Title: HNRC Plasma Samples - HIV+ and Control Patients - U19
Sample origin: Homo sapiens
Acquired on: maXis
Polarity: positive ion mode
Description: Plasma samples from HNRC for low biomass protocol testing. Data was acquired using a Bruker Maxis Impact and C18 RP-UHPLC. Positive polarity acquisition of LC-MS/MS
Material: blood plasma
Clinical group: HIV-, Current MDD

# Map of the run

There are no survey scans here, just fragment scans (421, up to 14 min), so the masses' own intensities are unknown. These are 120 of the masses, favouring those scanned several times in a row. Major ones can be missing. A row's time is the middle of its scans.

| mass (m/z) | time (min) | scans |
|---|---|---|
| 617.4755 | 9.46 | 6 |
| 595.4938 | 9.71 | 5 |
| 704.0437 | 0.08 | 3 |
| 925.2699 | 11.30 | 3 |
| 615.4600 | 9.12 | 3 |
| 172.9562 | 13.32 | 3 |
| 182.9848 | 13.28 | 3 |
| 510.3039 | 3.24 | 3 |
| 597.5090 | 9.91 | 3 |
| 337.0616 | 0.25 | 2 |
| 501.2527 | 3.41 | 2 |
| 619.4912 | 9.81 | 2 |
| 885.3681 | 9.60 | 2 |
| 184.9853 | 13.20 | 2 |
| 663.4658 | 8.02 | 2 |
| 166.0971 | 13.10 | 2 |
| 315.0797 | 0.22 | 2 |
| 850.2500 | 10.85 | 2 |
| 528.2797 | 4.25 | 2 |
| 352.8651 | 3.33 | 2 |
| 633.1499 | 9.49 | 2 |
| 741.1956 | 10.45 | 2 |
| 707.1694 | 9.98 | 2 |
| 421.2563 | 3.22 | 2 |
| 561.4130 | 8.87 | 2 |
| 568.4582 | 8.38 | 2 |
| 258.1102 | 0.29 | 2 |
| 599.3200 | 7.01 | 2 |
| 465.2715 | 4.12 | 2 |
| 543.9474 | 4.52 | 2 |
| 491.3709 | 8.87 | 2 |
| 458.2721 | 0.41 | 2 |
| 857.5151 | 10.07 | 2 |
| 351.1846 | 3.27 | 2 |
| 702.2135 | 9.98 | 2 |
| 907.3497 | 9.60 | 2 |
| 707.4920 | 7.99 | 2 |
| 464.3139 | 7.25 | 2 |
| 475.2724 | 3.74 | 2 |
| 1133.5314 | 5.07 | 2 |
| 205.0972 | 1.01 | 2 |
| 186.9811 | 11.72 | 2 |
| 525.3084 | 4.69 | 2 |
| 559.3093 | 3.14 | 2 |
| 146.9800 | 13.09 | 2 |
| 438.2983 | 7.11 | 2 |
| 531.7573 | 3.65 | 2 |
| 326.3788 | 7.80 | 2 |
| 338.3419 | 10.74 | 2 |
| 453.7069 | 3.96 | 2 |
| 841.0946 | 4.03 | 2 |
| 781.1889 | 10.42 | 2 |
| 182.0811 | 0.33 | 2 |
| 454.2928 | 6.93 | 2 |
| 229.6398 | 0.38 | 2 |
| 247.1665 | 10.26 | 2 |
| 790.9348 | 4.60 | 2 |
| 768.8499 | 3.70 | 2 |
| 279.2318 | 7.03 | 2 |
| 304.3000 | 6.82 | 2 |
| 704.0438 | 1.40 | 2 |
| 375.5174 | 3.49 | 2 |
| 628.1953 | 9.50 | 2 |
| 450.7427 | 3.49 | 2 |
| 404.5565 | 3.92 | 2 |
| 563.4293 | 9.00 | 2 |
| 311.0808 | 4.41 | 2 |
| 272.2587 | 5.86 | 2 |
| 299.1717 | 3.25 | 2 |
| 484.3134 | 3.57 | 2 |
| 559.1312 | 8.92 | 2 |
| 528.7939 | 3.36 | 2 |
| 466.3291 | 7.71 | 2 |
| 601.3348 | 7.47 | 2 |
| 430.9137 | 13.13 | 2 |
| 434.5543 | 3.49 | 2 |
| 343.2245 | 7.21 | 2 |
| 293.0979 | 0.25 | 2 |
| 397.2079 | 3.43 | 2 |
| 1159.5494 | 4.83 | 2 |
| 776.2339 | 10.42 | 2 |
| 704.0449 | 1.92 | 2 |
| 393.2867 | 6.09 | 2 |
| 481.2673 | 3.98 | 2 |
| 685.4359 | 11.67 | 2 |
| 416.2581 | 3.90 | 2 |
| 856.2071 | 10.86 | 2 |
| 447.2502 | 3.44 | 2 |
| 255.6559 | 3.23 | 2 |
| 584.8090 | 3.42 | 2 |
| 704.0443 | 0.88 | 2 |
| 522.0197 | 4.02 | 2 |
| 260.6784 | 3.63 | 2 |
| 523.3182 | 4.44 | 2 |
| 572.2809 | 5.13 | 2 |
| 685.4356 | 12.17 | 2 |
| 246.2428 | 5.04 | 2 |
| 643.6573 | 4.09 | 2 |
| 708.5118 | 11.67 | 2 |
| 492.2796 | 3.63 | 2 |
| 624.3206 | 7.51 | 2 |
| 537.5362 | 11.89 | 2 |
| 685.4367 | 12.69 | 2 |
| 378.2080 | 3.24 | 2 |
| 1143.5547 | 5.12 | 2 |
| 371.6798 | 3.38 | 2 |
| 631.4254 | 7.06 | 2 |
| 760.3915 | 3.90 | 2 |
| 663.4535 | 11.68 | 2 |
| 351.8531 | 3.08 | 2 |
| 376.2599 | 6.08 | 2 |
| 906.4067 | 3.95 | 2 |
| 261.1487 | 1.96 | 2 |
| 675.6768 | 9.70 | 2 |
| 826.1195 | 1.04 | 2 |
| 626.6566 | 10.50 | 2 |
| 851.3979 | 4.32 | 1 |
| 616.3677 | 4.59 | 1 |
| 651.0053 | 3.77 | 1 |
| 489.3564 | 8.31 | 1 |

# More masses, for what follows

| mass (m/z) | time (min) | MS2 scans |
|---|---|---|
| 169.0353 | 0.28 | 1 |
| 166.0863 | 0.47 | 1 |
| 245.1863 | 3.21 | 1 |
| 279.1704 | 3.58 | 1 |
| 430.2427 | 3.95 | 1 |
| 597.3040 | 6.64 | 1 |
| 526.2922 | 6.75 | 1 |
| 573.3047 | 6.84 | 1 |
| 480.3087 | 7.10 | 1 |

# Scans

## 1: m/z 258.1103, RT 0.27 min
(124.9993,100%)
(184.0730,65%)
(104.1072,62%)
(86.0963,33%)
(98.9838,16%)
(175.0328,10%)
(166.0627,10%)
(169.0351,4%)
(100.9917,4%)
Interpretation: C8H20NO6P, seen as [M+H]+. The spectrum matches Glycero-3-phosphocholine, C(C[N+](C)(C)C)OP(=O)([O-])OCC(O)CO (MSI level 2). Alternative with the same formula: LPE O-3:0 (CCCOCC(O)COP(=O)(O)OCCN). Class: Lipids and lipid-like molecules > Glycerophospholipids.
Peaks: 86.0963 C5H12N+; 98.9838 H4O4P+; 104.1072 C5H14NO+; 124.9993 C2H6O4P+; 166.0627 C5H13NO3P+ loss of C3H8O3; 184.0730 C5H15NO4P+ loss of C3H6O2

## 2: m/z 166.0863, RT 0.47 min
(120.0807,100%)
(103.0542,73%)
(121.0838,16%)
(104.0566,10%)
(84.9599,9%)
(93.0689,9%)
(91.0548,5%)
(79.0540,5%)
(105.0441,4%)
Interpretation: Neutral formula C9H11NO2 ([M+H]+); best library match Phenylalanine, SMILES NC(Cc1ccccc1)C(=O)O. Compound class: Organic acids and derivatives / Carboxylic acids and derivatives.
Peaks: 79.0540 C6H7+ from *c1ccccc1; 91.0548 C7H7+ benzyl/tropylium; 93.0689 C7H9+ from *Cc1ccccc1; 103.0542 C8H7+ loss of CH5NO2; 120.0807 C8H10N+ phenylalanine immonium

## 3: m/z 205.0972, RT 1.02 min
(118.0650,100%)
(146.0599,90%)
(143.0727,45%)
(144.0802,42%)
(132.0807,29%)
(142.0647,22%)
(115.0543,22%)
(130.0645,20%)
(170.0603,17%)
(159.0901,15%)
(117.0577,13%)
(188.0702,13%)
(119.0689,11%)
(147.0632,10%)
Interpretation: Neutral formula C11H12N2O2 ([M+H]+); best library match Tryptophan, SMILES NC(Cc1c[nH]c2ccccc12)C(=O)O.
Peaks: 115.0543 C9H7+ loss of C2H6N2O2; 117.0577 C8H7N+•; 118.0650 C8H8N+ from *c1c[nH]c2ccccc12; 130.0645 C9H8N+ indolylmethyl (quinolinium); 132.0807 C9H10N+ from *Cc1c[nH]c2ccccc12; 142.0647 C10H8N+ loss of CH5NO2; 143.0727 C10H9N+•; 144.0802 C10H10N+ loss of CH3NO2; 146.0599 C9H8NO+ loss of C2H5NO; 170.0603 C11H8NO+ loss of H2O + NH3; 188.0702 C11H10NO2+ loss of NH3

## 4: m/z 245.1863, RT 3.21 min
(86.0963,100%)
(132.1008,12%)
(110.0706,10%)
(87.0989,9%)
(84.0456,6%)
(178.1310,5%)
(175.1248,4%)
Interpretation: Likely Leucylleucine, CC(C)CC(N)C(=O)NC(CC(C)C)C(=O)O or a close isomer (C12H24N2O3, [M+H]+). Confidence 0.78.
Peaks: 86.0963 C5H12N+
Candidates for C12H24N2O3 [M+H]+, with the chance of each: Leucylleucine, CC(C)CC(N)C(=O)NC(CC(C)C)C(=O)O, p=22%; H-Leu-Ile-OH, CCC(C)C(NC(=O)C(N)CC(C)C)C(=O)O, p=11%; H-Ile-Leu-OH, CCC(C)C(N)C(=O)NC(CC(C)C)C(=O)O, p=6%; Isoleucylisoleucine, CCC(C)C(N)C(=O)NC(C(=O)O)C(C)CC, p=3%; other, p=58%

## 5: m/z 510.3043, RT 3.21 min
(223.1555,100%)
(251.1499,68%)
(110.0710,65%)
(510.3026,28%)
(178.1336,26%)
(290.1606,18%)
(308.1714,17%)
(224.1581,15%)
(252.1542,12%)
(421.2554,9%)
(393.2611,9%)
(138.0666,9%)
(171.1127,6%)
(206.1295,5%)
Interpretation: Tentatively CC(C)CC(NC(=O)CNC(=O)C(CC(C)C)NC(=O)C(N)Cc1cnc[nH]1)C(=O)NC(C)C(=O)O or a related isomer (C23H39N7O6, [M+H]+). Confidence 0.52. Likely class: Polypeptides.
Peaks: 110.0710 C5H8N3+; 138.0666 C6H8N3O+; 171.1127 C8H15N2O2+; 178.1336 C10H16N3+; 206.1295 C11H16N3O+; 223.1555 C11H19N4O+; 251.1499 C12H19N4O2+; 308.1714 C14H22N5O3+; 393.2611 C19H33N6O3+; 421.2554 C20H33N6O4+ loss of C3H7NO2; 510.3026 precursor
Candidates for C23H39N7O6 [M+H]+, with the chance of each: CC(C)CC(NC(=O)CNC(=O)C(CC(C)C)NC(=O)C(N)Cc1cnc[nH]1)C(=O)NC(C)C(=O)O, p=32%; CCC(C)C(NC(=O)C(N)Cc1cnc[nH]1)C(=O)NCC(=O)NC(CC(C)C)C(=O)NC(C)C(=O)O (in silico), p=3%; other, p=65%

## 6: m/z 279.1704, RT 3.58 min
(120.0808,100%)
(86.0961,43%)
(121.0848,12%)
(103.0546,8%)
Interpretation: Tentatively H-Phe-Leu-OH, CC(C)CC(NC(=O)C(N)Cc1ccccc1)C(=O)O or a related isomer (C15H22N2O3, [M+H]+). Confidence 0.55. Likely class: Carboxylic acids and derivatives.
Peaks: 86.0961 C5H12N+; 103.0546 C8H7+; 120.0808 C8H10N+

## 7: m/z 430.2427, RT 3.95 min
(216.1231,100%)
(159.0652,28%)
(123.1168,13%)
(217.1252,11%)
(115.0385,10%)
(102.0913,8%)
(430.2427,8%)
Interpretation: [M+H]+ of C21H35NO8, probably COC(=O)CCC(=O)OCCN1C(C)(C)CC(OC(=O)CCC(=O)OC)CC1(C)C. Confidence 0.78. Likely class: Carboxylic acids and derivatives.
Peaks: 102.0913 C5H12NO+; 115.0385 C5H7O3+ from *C(=O)CCC(=O)OC; 123.1168 C9H15+; 159.0652 C7H11O4+ from *CCOC(=O)CCC(=O)OC; 216.1231 C10H18NO4+; 430.2427 precursor
Candidates for C21H35NO8 [M+H]+, with the chance of each: COC(=O)CCC(=O)OCCN1C(C)(C)CC(OC(=O)CCC(=O)OC)CC1(C)C, p=78%; other, p=22%

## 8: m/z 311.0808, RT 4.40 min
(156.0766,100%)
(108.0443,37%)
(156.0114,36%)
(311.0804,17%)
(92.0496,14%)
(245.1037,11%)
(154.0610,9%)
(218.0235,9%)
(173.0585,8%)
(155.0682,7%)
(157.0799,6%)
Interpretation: [M+H]+ of C12H14N4O4S, probably Sulfadimethoxine, COc1cc(NS(=O)(=O)c2ccc(N)cc2)nc(OC)n1. Confidence 0.79. Likely class: Benzene and substituted derivatives.
Peaks: 92.0496 C6H6N+ from *c1ccc(N)cc1; 108.0443 C6H6NO+; 154.0610 C6H8N3O2+ from *Nc1cc(OC)nc(OC)n1; 156.0114 C6H6NO2S+ from *S(=O)(=O)c1ccc(N)cc1; 156.0766 C6H10N3O2+ from *Nc1cc(OC)nc(OC)n1; 218.0235 C6H8N3O4S+ from *S(=O)(=O)Nc1cc(OC)nc(OC)n1; 245.1037 C12H13N4O2+ loss of H2O2S; 311.0804 precursor
Candidates for C12H14N4O4S [M+H]+, with the chance of each: Sulfadimethoxine, COc1cc(NS(=O)(=O)c2ccc(N)cc2)nc(OC)n1, p=79%; sulphamoprine, COc1cc(OC)nc(NS(=O)(=O)c2ccc(N)cc2)n1, p=9%; Sulfadoxine, COc1ncnc(NS(=O)(=O)c2ccc(N)cc2)c1OC, p=5%; other, p=7%

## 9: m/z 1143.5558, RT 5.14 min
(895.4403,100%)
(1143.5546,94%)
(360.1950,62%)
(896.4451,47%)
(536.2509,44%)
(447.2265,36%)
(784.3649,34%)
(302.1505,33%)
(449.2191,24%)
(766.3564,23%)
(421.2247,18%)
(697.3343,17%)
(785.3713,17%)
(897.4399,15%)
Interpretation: Tentatively CSCCC(NC(=O)C1CCCN1C(=O)C(CO)NC(=O)C(Cc1ccccc1)NC(=O)C(Cc1ccccc1)NC(=O)CNC(=O)C1CCCN1C(=O)C(Cc1ccccc1)NC(=O)C(N)C(C)O)C(=O)NC(CC(C)C)C(=O)O or a related isomer (C57H78N10O13S, [M+H]+). Confidence 0.51. Likely class: Carboxylic acids and derivatives.
Candidates for C57H78N10O13S [M+H]+, with the chance of each: CSCCC(NC(=O)C1CCCN1C(=O)C(CO)NC(=O)C(Cc1ccccc1)NC(=O)C(Cc1ccccc1)NC(=O)CNC(=O)C1CCCN1C(=O)C(Cc1ccccc1)NC(=O)C(N)C(C)O)C(=O)NC(CC(C)C)C(=O)O, p=11%; other, p=89%

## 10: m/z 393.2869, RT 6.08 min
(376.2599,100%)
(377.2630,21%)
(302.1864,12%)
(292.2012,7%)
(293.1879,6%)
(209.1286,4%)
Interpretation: [M+NH4]+ of C21H33N3O3; best candidate, uncertain: CC(C)(C)C(=O)Nc1cc(NC(=O)C(C)(C)C)cc(NC(=O)C(C)(C)C)c1. Confidence 0.67. Likely class: Benzene and substituted derivatives.
Peaks: 209.1286 C11H17N2O2+; 292.2012 C16H26N3O2+; 302.1864 C19H26O3+•; 376.2599 C21H34N3O3+ loss of NH3
Candidates for C21H33N3O3 [M+NH4]+, with the chance of each: CC(C)(C)C(=O)Nc1cc(NC(=O)C(C)(C)C)cc(NC(=O)C(C)(C)C)c1, p=67%; N-[3,5-bis(2-methylbutanoylamino)phenyl]-2-methylbutanamide, CCC(C)C(=O)Nc1cc(NC(=O)C(C)CC)cc(NC(=O)C(C)CC)c1, p=5%; other, p=28%

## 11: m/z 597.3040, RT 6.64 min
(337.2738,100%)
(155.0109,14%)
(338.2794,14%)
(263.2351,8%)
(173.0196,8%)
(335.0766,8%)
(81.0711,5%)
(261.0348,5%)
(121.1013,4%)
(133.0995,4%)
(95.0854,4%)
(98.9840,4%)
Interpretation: Tentatively the lipid LPI 18:2 (C27H49O12P, [M+H]+). Confidence 0.67.
Peaks: 95.0854 C7H11+; 98.9840 H4O4P+; 121.1013 C9H13+; 155.0109 C3H8O5P+; 337.2738 C21H37O3+

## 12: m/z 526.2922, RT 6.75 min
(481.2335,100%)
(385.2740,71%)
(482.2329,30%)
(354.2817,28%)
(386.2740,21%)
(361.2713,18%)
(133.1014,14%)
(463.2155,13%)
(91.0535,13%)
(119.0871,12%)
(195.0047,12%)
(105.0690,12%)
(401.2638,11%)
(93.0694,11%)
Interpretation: LPE 22:6, C27H44NO7P, [M+H]+; lysophosphatidylethanolamine by its class-specific fragments.
Peaks: 91.0535 C7H7+; 93.0694 C7H9+; 105.0690 C8H9+; 133.1014 C10H13+; 195.0047 C5H8O6P+; 385.2740 C25H37O3+; 481.2335 C25H38O7P+ loss of C2H7N

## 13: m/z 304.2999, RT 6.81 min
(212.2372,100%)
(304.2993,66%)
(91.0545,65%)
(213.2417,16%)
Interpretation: [M]+ of C21H38N: Benzododecinium, CCCCCCCCCCCC[N+](C)(C)Cc1ccccc1, or an isomer much like it. Confidence 0.97. Likely class: Benzene and substituted derivatives.
Peaks: 91.0545 C7H7+; 212.2372 C14H30N+ loss of C7H8; 304.2993 precursor

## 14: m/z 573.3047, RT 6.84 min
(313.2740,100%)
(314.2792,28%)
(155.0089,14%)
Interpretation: Tentatively the lipid LPI 16:0 (C25H49O12P, [M+H]+). This scan alone may not settle the call. Confidence 0.70.
Peaks: 313.2740 C19H37O3+

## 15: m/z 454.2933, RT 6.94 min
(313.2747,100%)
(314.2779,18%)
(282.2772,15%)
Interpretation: Level 3: LPE 16:0 | C21H44NO7P | [M+H]+.

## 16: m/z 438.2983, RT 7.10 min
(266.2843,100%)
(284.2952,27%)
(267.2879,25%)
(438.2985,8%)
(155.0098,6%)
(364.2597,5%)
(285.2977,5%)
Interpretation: Lipid LPE O-16:1 (C21H44NO6P, [M+H]+), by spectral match.
Peaks: 155.0098 C3H8O5P+; 266.2843 C18H36N+; 284.2952 C18H38NO+; 364.2597 C18H39NO4P+ loss of C3H6O2; 438.2985 precursor

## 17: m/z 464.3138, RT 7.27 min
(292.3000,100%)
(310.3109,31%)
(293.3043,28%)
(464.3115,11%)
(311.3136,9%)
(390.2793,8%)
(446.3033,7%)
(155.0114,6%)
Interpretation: LPE O-18:2, C23H46NO6P, [M+H]+ (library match). (ether lysophosphatidylethanolamine).
Peaks: 292.3000 C20H38N+; 310.3109 C20H40NO+; 446.3033 C23H45NO5P+ loss of H2O; 464.3115 precursor

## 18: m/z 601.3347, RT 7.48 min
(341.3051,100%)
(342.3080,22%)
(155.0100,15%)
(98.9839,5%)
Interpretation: Probably LPI 18:0, C27H53O12P, as [M+H]+. Confidence 0.78.
Peaks: 98.9839 H4O4P+; 155.0100 C3H8O5P+; 341.3051 C21H41O3+

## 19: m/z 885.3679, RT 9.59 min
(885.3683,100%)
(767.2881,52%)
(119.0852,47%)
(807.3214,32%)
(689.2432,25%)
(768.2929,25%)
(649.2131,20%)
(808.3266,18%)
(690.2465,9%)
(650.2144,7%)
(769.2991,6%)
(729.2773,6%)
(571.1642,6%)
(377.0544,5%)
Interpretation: [M+H]+ of C53H58O8P2; best candidate, uncertain: CC(C)(c1ccccc1)c1ccc(OP2(=O)OCC3(CO2)COP(=O)(Oc2ccc(C(C)(C)c4ccccc4)cc2C(C)(C)c2ccccc2)OC3)c(C(C)(C)c2ccccc2)c1. Confidence 0.55.
Peaks: 119.0852 C9H11+; 377.0544 C14H19O8P2+; 571.1642 C29H33O8P2+; 767.2881 C44H49O8P2+; 807.3214 C47H53O8P2+ loss of C6H6; 808.3266 C47H54O8P2+•; 885.3683 precursor
Candidates for C53H58O8P2 [M+H]+, with the chance of each: CC(C)(c1ccccc1)c1ccc(OP2(=O)OCC3(CO2)COP(=O)(Oc2ccc(C(C)(C)c4ccccc4)cc2C(C)(C)c2ccccc2)OC3)c(C(C)(C)c2ccccc2)c1, p=55%; other, p=45%

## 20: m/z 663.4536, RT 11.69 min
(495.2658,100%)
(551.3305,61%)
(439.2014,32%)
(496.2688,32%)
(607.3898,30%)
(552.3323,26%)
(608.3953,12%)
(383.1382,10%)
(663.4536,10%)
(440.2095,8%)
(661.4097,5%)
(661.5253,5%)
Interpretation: Putatively Tris(2,4-di-tert-butylphenyl)phosphate (C42H63O4P, [M+H]+): CC(C)(C)c1ccc(OP(=O)(Oc2ccc(C(C)(C)C)cc2C(C)(C)C)Oc2ccc(C(C)(C)C)cc2C(C)(C)C)c(C(C)(C)C)c1. Class: Organic acids and derivatives > Organic phosphoric acids and derivatives.
Peaks: 439.2014 C26H32O4P+; 495.2658 C30H40O4P+; 607.3898 C38H56O4P+ loss of C4H8; 663.4536 precursor

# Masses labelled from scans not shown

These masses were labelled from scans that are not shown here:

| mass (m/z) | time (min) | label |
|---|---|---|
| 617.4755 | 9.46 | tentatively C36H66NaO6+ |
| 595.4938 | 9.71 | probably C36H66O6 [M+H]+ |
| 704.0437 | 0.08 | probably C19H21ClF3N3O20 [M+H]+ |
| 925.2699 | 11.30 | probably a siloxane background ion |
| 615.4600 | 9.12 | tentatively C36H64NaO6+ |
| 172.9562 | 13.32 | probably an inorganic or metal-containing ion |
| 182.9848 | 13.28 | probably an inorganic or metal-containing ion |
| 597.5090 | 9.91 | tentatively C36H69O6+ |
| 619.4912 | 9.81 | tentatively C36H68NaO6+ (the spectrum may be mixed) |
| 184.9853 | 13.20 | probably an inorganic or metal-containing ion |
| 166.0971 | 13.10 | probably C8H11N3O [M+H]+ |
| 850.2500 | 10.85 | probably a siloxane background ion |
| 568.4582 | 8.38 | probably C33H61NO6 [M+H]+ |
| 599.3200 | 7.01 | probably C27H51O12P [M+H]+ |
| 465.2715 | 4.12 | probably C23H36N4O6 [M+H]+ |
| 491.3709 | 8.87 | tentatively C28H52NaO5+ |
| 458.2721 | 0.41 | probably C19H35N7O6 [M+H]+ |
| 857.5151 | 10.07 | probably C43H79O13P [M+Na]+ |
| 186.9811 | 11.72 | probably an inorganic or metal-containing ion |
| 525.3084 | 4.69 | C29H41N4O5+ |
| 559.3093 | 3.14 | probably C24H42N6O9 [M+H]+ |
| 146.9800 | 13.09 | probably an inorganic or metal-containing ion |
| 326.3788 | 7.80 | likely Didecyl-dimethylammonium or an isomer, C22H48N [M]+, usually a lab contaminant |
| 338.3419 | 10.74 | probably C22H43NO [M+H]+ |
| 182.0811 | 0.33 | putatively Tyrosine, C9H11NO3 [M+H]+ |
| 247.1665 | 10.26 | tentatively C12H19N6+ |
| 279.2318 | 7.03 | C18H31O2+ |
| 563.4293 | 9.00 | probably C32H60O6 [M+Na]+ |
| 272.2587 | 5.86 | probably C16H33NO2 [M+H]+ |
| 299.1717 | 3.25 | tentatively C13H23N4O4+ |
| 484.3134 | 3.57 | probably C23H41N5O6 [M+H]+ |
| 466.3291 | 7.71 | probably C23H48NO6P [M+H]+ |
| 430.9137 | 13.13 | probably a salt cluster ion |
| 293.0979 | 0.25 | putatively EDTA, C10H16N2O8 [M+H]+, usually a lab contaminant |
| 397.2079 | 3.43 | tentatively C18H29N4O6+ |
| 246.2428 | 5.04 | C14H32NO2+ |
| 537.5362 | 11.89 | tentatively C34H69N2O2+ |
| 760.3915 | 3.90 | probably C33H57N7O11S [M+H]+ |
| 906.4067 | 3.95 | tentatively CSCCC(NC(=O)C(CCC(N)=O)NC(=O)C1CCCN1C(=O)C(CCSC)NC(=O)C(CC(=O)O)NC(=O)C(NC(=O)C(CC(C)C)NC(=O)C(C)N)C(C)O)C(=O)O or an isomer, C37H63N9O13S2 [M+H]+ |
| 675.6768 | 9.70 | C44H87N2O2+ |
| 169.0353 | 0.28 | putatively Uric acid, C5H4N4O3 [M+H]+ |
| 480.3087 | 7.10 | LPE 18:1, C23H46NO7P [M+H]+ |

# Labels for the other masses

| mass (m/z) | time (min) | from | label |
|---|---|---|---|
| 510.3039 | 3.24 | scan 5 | tentatively CC(C)CC(NC(=O)CNC(=O)C(CC(C)C)NC(=O)C(N)Cc1cnc[nH]1)C(=O)NC(C)C(=O)O or an isomer, C23H39N7O6 [M+H]+ |
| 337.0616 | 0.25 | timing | probably [M+2Na-H]+ of the molecule that gives 293.0979 (putatively EDTA), usually a lab contaminant |
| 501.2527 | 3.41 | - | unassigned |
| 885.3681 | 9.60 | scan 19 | tentatively CC(C)(c1ccccc1)c1ccc(OP2(=O)OCC3(CO2)COP(=O)(Oc2ccc(C(C)(C)c4ccccc4)cc2C(C)(C)c2ccccc2)OC3)c(C(C)(C)c2ccccc2)c1, C53H58O8P2 [M+H]+, usually a lab contaminant |
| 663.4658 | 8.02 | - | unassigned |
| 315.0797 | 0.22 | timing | probably [M+Na]+ of the molecule that gives 293.0979 (putatively EDTA), usually a lab contaminant |
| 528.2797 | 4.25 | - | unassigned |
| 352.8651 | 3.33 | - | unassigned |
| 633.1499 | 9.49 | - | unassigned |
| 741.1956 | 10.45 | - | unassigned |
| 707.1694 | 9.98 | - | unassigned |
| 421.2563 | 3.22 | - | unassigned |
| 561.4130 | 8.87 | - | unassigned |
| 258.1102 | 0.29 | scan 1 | putatively Glycero-3-phosphocholine or an isomer, C8H20NO6P [M+H]+ |
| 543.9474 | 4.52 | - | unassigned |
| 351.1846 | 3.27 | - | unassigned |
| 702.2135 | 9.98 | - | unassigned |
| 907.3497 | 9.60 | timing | probably [M+Na]+ of the molecule that gives 885.3681 (C53H58O8P2), usually a lab contaminant |
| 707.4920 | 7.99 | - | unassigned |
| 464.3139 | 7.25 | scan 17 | putatively LPE O-18:2, C23H46NO6P [M+H]+ |
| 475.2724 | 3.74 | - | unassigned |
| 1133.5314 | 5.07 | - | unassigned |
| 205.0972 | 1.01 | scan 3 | putatively Tryptophan, C11H12N2O2 [M+H]+ |
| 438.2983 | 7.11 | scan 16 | putatively LPE O-16:1, C21H44NO6P [M+H]+ |
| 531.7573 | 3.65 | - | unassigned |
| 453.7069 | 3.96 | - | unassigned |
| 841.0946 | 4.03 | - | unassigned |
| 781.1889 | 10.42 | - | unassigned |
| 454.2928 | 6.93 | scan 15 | LPE 16:0, C21H44NO7P [M+H]+ |
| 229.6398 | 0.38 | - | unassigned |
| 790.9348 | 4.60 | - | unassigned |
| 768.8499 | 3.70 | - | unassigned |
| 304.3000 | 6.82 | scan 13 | Benzododecinium or an isomer, C21H38N [M]+, usually a lab contaminant |
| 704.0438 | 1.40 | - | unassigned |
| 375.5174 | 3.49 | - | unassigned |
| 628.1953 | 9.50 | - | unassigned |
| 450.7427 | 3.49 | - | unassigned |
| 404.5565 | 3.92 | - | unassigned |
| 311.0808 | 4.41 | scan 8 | likely Sulfadimethoxine, C12H14N4O4S [M+H]+, often an added standard |
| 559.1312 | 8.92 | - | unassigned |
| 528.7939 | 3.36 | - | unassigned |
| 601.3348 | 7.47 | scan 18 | likely LPI 18:0, C27H53O12P [M+H]+ |
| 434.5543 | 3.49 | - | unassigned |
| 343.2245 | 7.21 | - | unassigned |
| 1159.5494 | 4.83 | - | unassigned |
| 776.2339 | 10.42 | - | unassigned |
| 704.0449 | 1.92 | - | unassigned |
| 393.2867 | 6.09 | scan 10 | tentatively CC(C)(C)C(=O)Nc1cc(NC(=O)C(C)(C)C)cc(NC(=O)C(C)(C)C)c1, C21H33N3O3 [M+NH4]+, usually a lab contaminant |
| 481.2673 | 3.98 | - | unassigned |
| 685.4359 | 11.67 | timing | probably [M+Na]+ of the molecule that gives 663.4535 (putatively Tris(2,4-di-tert-butylphenyl)phosphate), usually a lab contaminant |
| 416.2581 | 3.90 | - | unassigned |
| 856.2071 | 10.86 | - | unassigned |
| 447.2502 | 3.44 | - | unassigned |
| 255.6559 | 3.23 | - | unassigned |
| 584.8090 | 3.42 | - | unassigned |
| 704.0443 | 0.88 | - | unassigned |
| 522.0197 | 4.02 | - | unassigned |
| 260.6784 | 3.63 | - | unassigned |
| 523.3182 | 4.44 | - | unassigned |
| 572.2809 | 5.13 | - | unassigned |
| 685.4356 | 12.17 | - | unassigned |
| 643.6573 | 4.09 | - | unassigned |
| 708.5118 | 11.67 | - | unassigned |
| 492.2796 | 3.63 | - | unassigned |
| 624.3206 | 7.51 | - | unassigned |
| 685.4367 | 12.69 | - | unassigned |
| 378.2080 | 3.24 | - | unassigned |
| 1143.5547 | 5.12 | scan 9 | tentatively CSCCC(NC(=O)C1CCCN1C(=O)C(CO)NC(=O)C(Cc1ccccc1)NC(=O)C(Cc1ccccc1)NC(=O)CNC(=O)C1CCCN1C(=O)C(Cc1ccccc1)NC(=O)C(N)C(C)O)C(=O)NC(CC(C)C)C(=O)O or an isomer, C57H78N10O13S [M+H]+ |
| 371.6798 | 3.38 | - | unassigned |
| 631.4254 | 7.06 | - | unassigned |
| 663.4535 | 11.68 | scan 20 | putatively Tris(2,4-di-tert-butylphenyl)phosphate, C42H63O4P [M+H]+, usually a lab contaminant |
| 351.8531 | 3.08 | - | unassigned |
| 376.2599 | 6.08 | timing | probably [M+H]+ of the molecule that gives 393.2867 (C21H33N3O3), usually a lab contaminant |
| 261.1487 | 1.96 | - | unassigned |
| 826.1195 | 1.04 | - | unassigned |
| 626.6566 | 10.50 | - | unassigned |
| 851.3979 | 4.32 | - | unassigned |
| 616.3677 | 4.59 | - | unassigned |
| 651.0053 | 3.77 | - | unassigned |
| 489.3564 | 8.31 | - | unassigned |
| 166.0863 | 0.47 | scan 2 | putatively Phenylalanine, C9H11NO2 [M+H]+ |
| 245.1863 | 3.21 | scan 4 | likely Leucylleucine or an isomer, C12H24N2O3 [M+H]+ |
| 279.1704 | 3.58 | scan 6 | tentatively H-Phe-Leu-OH or an isomer, C15H22N2O3 [M+H]+ |
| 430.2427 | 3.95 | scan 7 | likely COC(=O)CCC(=O)OCCN1C(C)(C)CC(OC(=O)CCC(=O)OC)CC1(C)C, C21H35NO8 [M+H]+, usually a lab contaminant |
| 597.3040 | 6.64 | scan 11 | tentatively LPI 18:2, C27H49O12P [M+H]+ |
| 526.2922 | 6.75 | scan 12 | LPE 22:6, C27H44NO7P [M+H]+ |
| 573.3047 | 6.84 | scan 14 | tentatively LPI 16:0, C25H49O12P [M+H]+ |

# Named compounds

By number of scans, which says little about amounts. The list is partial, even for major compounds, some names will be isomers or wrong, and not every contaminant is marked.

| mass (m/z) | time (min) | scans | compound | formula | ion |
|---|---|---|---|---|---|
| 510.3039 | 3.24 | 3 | tentatively CC(C)CC(NC(=O)CNC(=O)C(CC(C)C)NC(=O)C(N)Cc1cnc[nH]1)C(=O)NC(C)C(=O)O or an isomer | C23H39N7O6 | [M+H]+ |
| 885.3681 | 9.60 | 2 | tentatively CC(C)(c1ccccc1)c1ccc(OP2(=O)OCC3(CO2)COP(=O)(Oc2ccc(C(C)(C)c4ccccc4)cc2C(C)(C)c2ccccc2)OC3)c(C(C)(C)c2ccccc2)c1, usually a lab contaminant | C53H58O8P2 | [M+H]+ |
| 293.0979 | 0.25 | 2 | putatively EDTA, usually a lab contaminant | C10H16N2O8 | [M+H]+ |
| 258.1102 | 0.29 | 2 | putatively Glycero-3-phosphocholine or an isomer | C8H20NO6P | [M+H]+ |
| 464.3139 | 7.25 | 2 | putatively LPE O-18:2 | C23H46NO6P | [M+H]+ |
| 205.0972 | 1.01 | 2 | putatively Tryptophan | C11H12N2O2 | [M+H]+ |
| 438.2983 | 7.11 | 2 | putatively LPE O-16:1 | C21H44NO6P | [M+H]+ |
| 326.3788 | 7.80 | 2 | likely Didecyl-dimethylammonium or an isomer, usually a lab contaminant | C22H48N | [M]+ |
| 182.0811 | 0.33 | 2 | putatively Tyrosine | C9H11NO3 | [M+H]+ |
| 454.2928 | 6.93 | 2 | LPE 16:0 | C21H44NO7P | [M+H]+ |
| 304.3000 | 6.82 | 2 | Benzododecinium or an isomer, usually a lab contaminant | C21H38N | [M]+ |
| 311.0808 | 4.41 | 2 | likely Sulfadimethoxine, often an added standard | C12H14N4O4S | [M+H]+ |
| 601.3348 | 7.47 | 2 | likely LPI 18:0 | C27H53O12P | [M+H]+ |
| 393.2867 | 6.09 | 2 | tentatively CC(C)(C)C(=O)Nc1cc(NC(=O)C(C)(C)C)cc(NC(=O)C(C)(C)C)c1, usually a lab contaminant | C21H33N3O3 | [M+NH4]+ |
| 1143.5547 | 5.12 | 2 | tentatively CSCCC(NC(=O)C1CCCN1C(=O)C(CO)NC(=O)C(Cc1ccccc1)NC(=O)C(Cc1ccccc1)NC(=O)CNC(=O)C1CCCN1C(=O)C(Cc1ccccc1)NC(=O)C(N)C(C)O)C(=O)NC(CC(C)C)C(=O)O or an isomer | C57H78N10O13S | [M+H]+ |
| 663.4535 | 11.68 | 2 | putatively Tris(2,4-di-tert-butylphenyl)phosphate, usually a lab contaminant | C42H63O4P | [M+H]+ |
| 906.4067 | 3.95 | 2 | tentatively CSCCC(NC(=O)C(CCC(N)=O)NC(=O)C1CCCN1C(=O)C(CCSC)NC(=O)C(CC(=O)O)NC(=O)C(NC(=O)C(CC(C)C)NC(=O)C(C)N)C(C)O)C(=O)O or an isomer | C37H63N9O13S2 | [M+H]+ |
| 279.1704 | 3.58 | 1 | tentatively H-Phe-Leu-OH or an isomer | C15H22N2O3 | [M+H]+ |
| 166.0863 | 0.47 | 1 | putatively Phenylalanine | C9H11NO2 | [M+H]+ |
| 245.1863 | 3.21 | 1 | likely Leucylleucine or an isomer | C12H24N2O3 | [M+H]+ |
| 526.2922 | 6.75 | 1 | LPE 22:6 | C27H44NO7P | [M+H]+ |
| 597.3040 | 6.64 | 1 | tentatively LPI 18:2 | C27H49O12P | [M+H]+ |
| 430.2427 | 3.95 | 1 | likely COC(=O)CCC(=O)OCCN1C(C)(C)CC(OC(=O)CCC(=O)OC)CC1(C)C, usually a lab contaminant | C21H35NO8 | [M+H]+ |
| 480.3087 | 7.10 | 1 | LPE 18:1 | C23H46NO7P | [M+H]+ |
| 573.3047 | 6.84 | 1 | tentatively LPI 16:0 | C25H49O12P | [M+H]+ |
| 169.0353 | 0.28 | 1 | putatively Uric acid | C5H4N4O3 | [M+H]+ |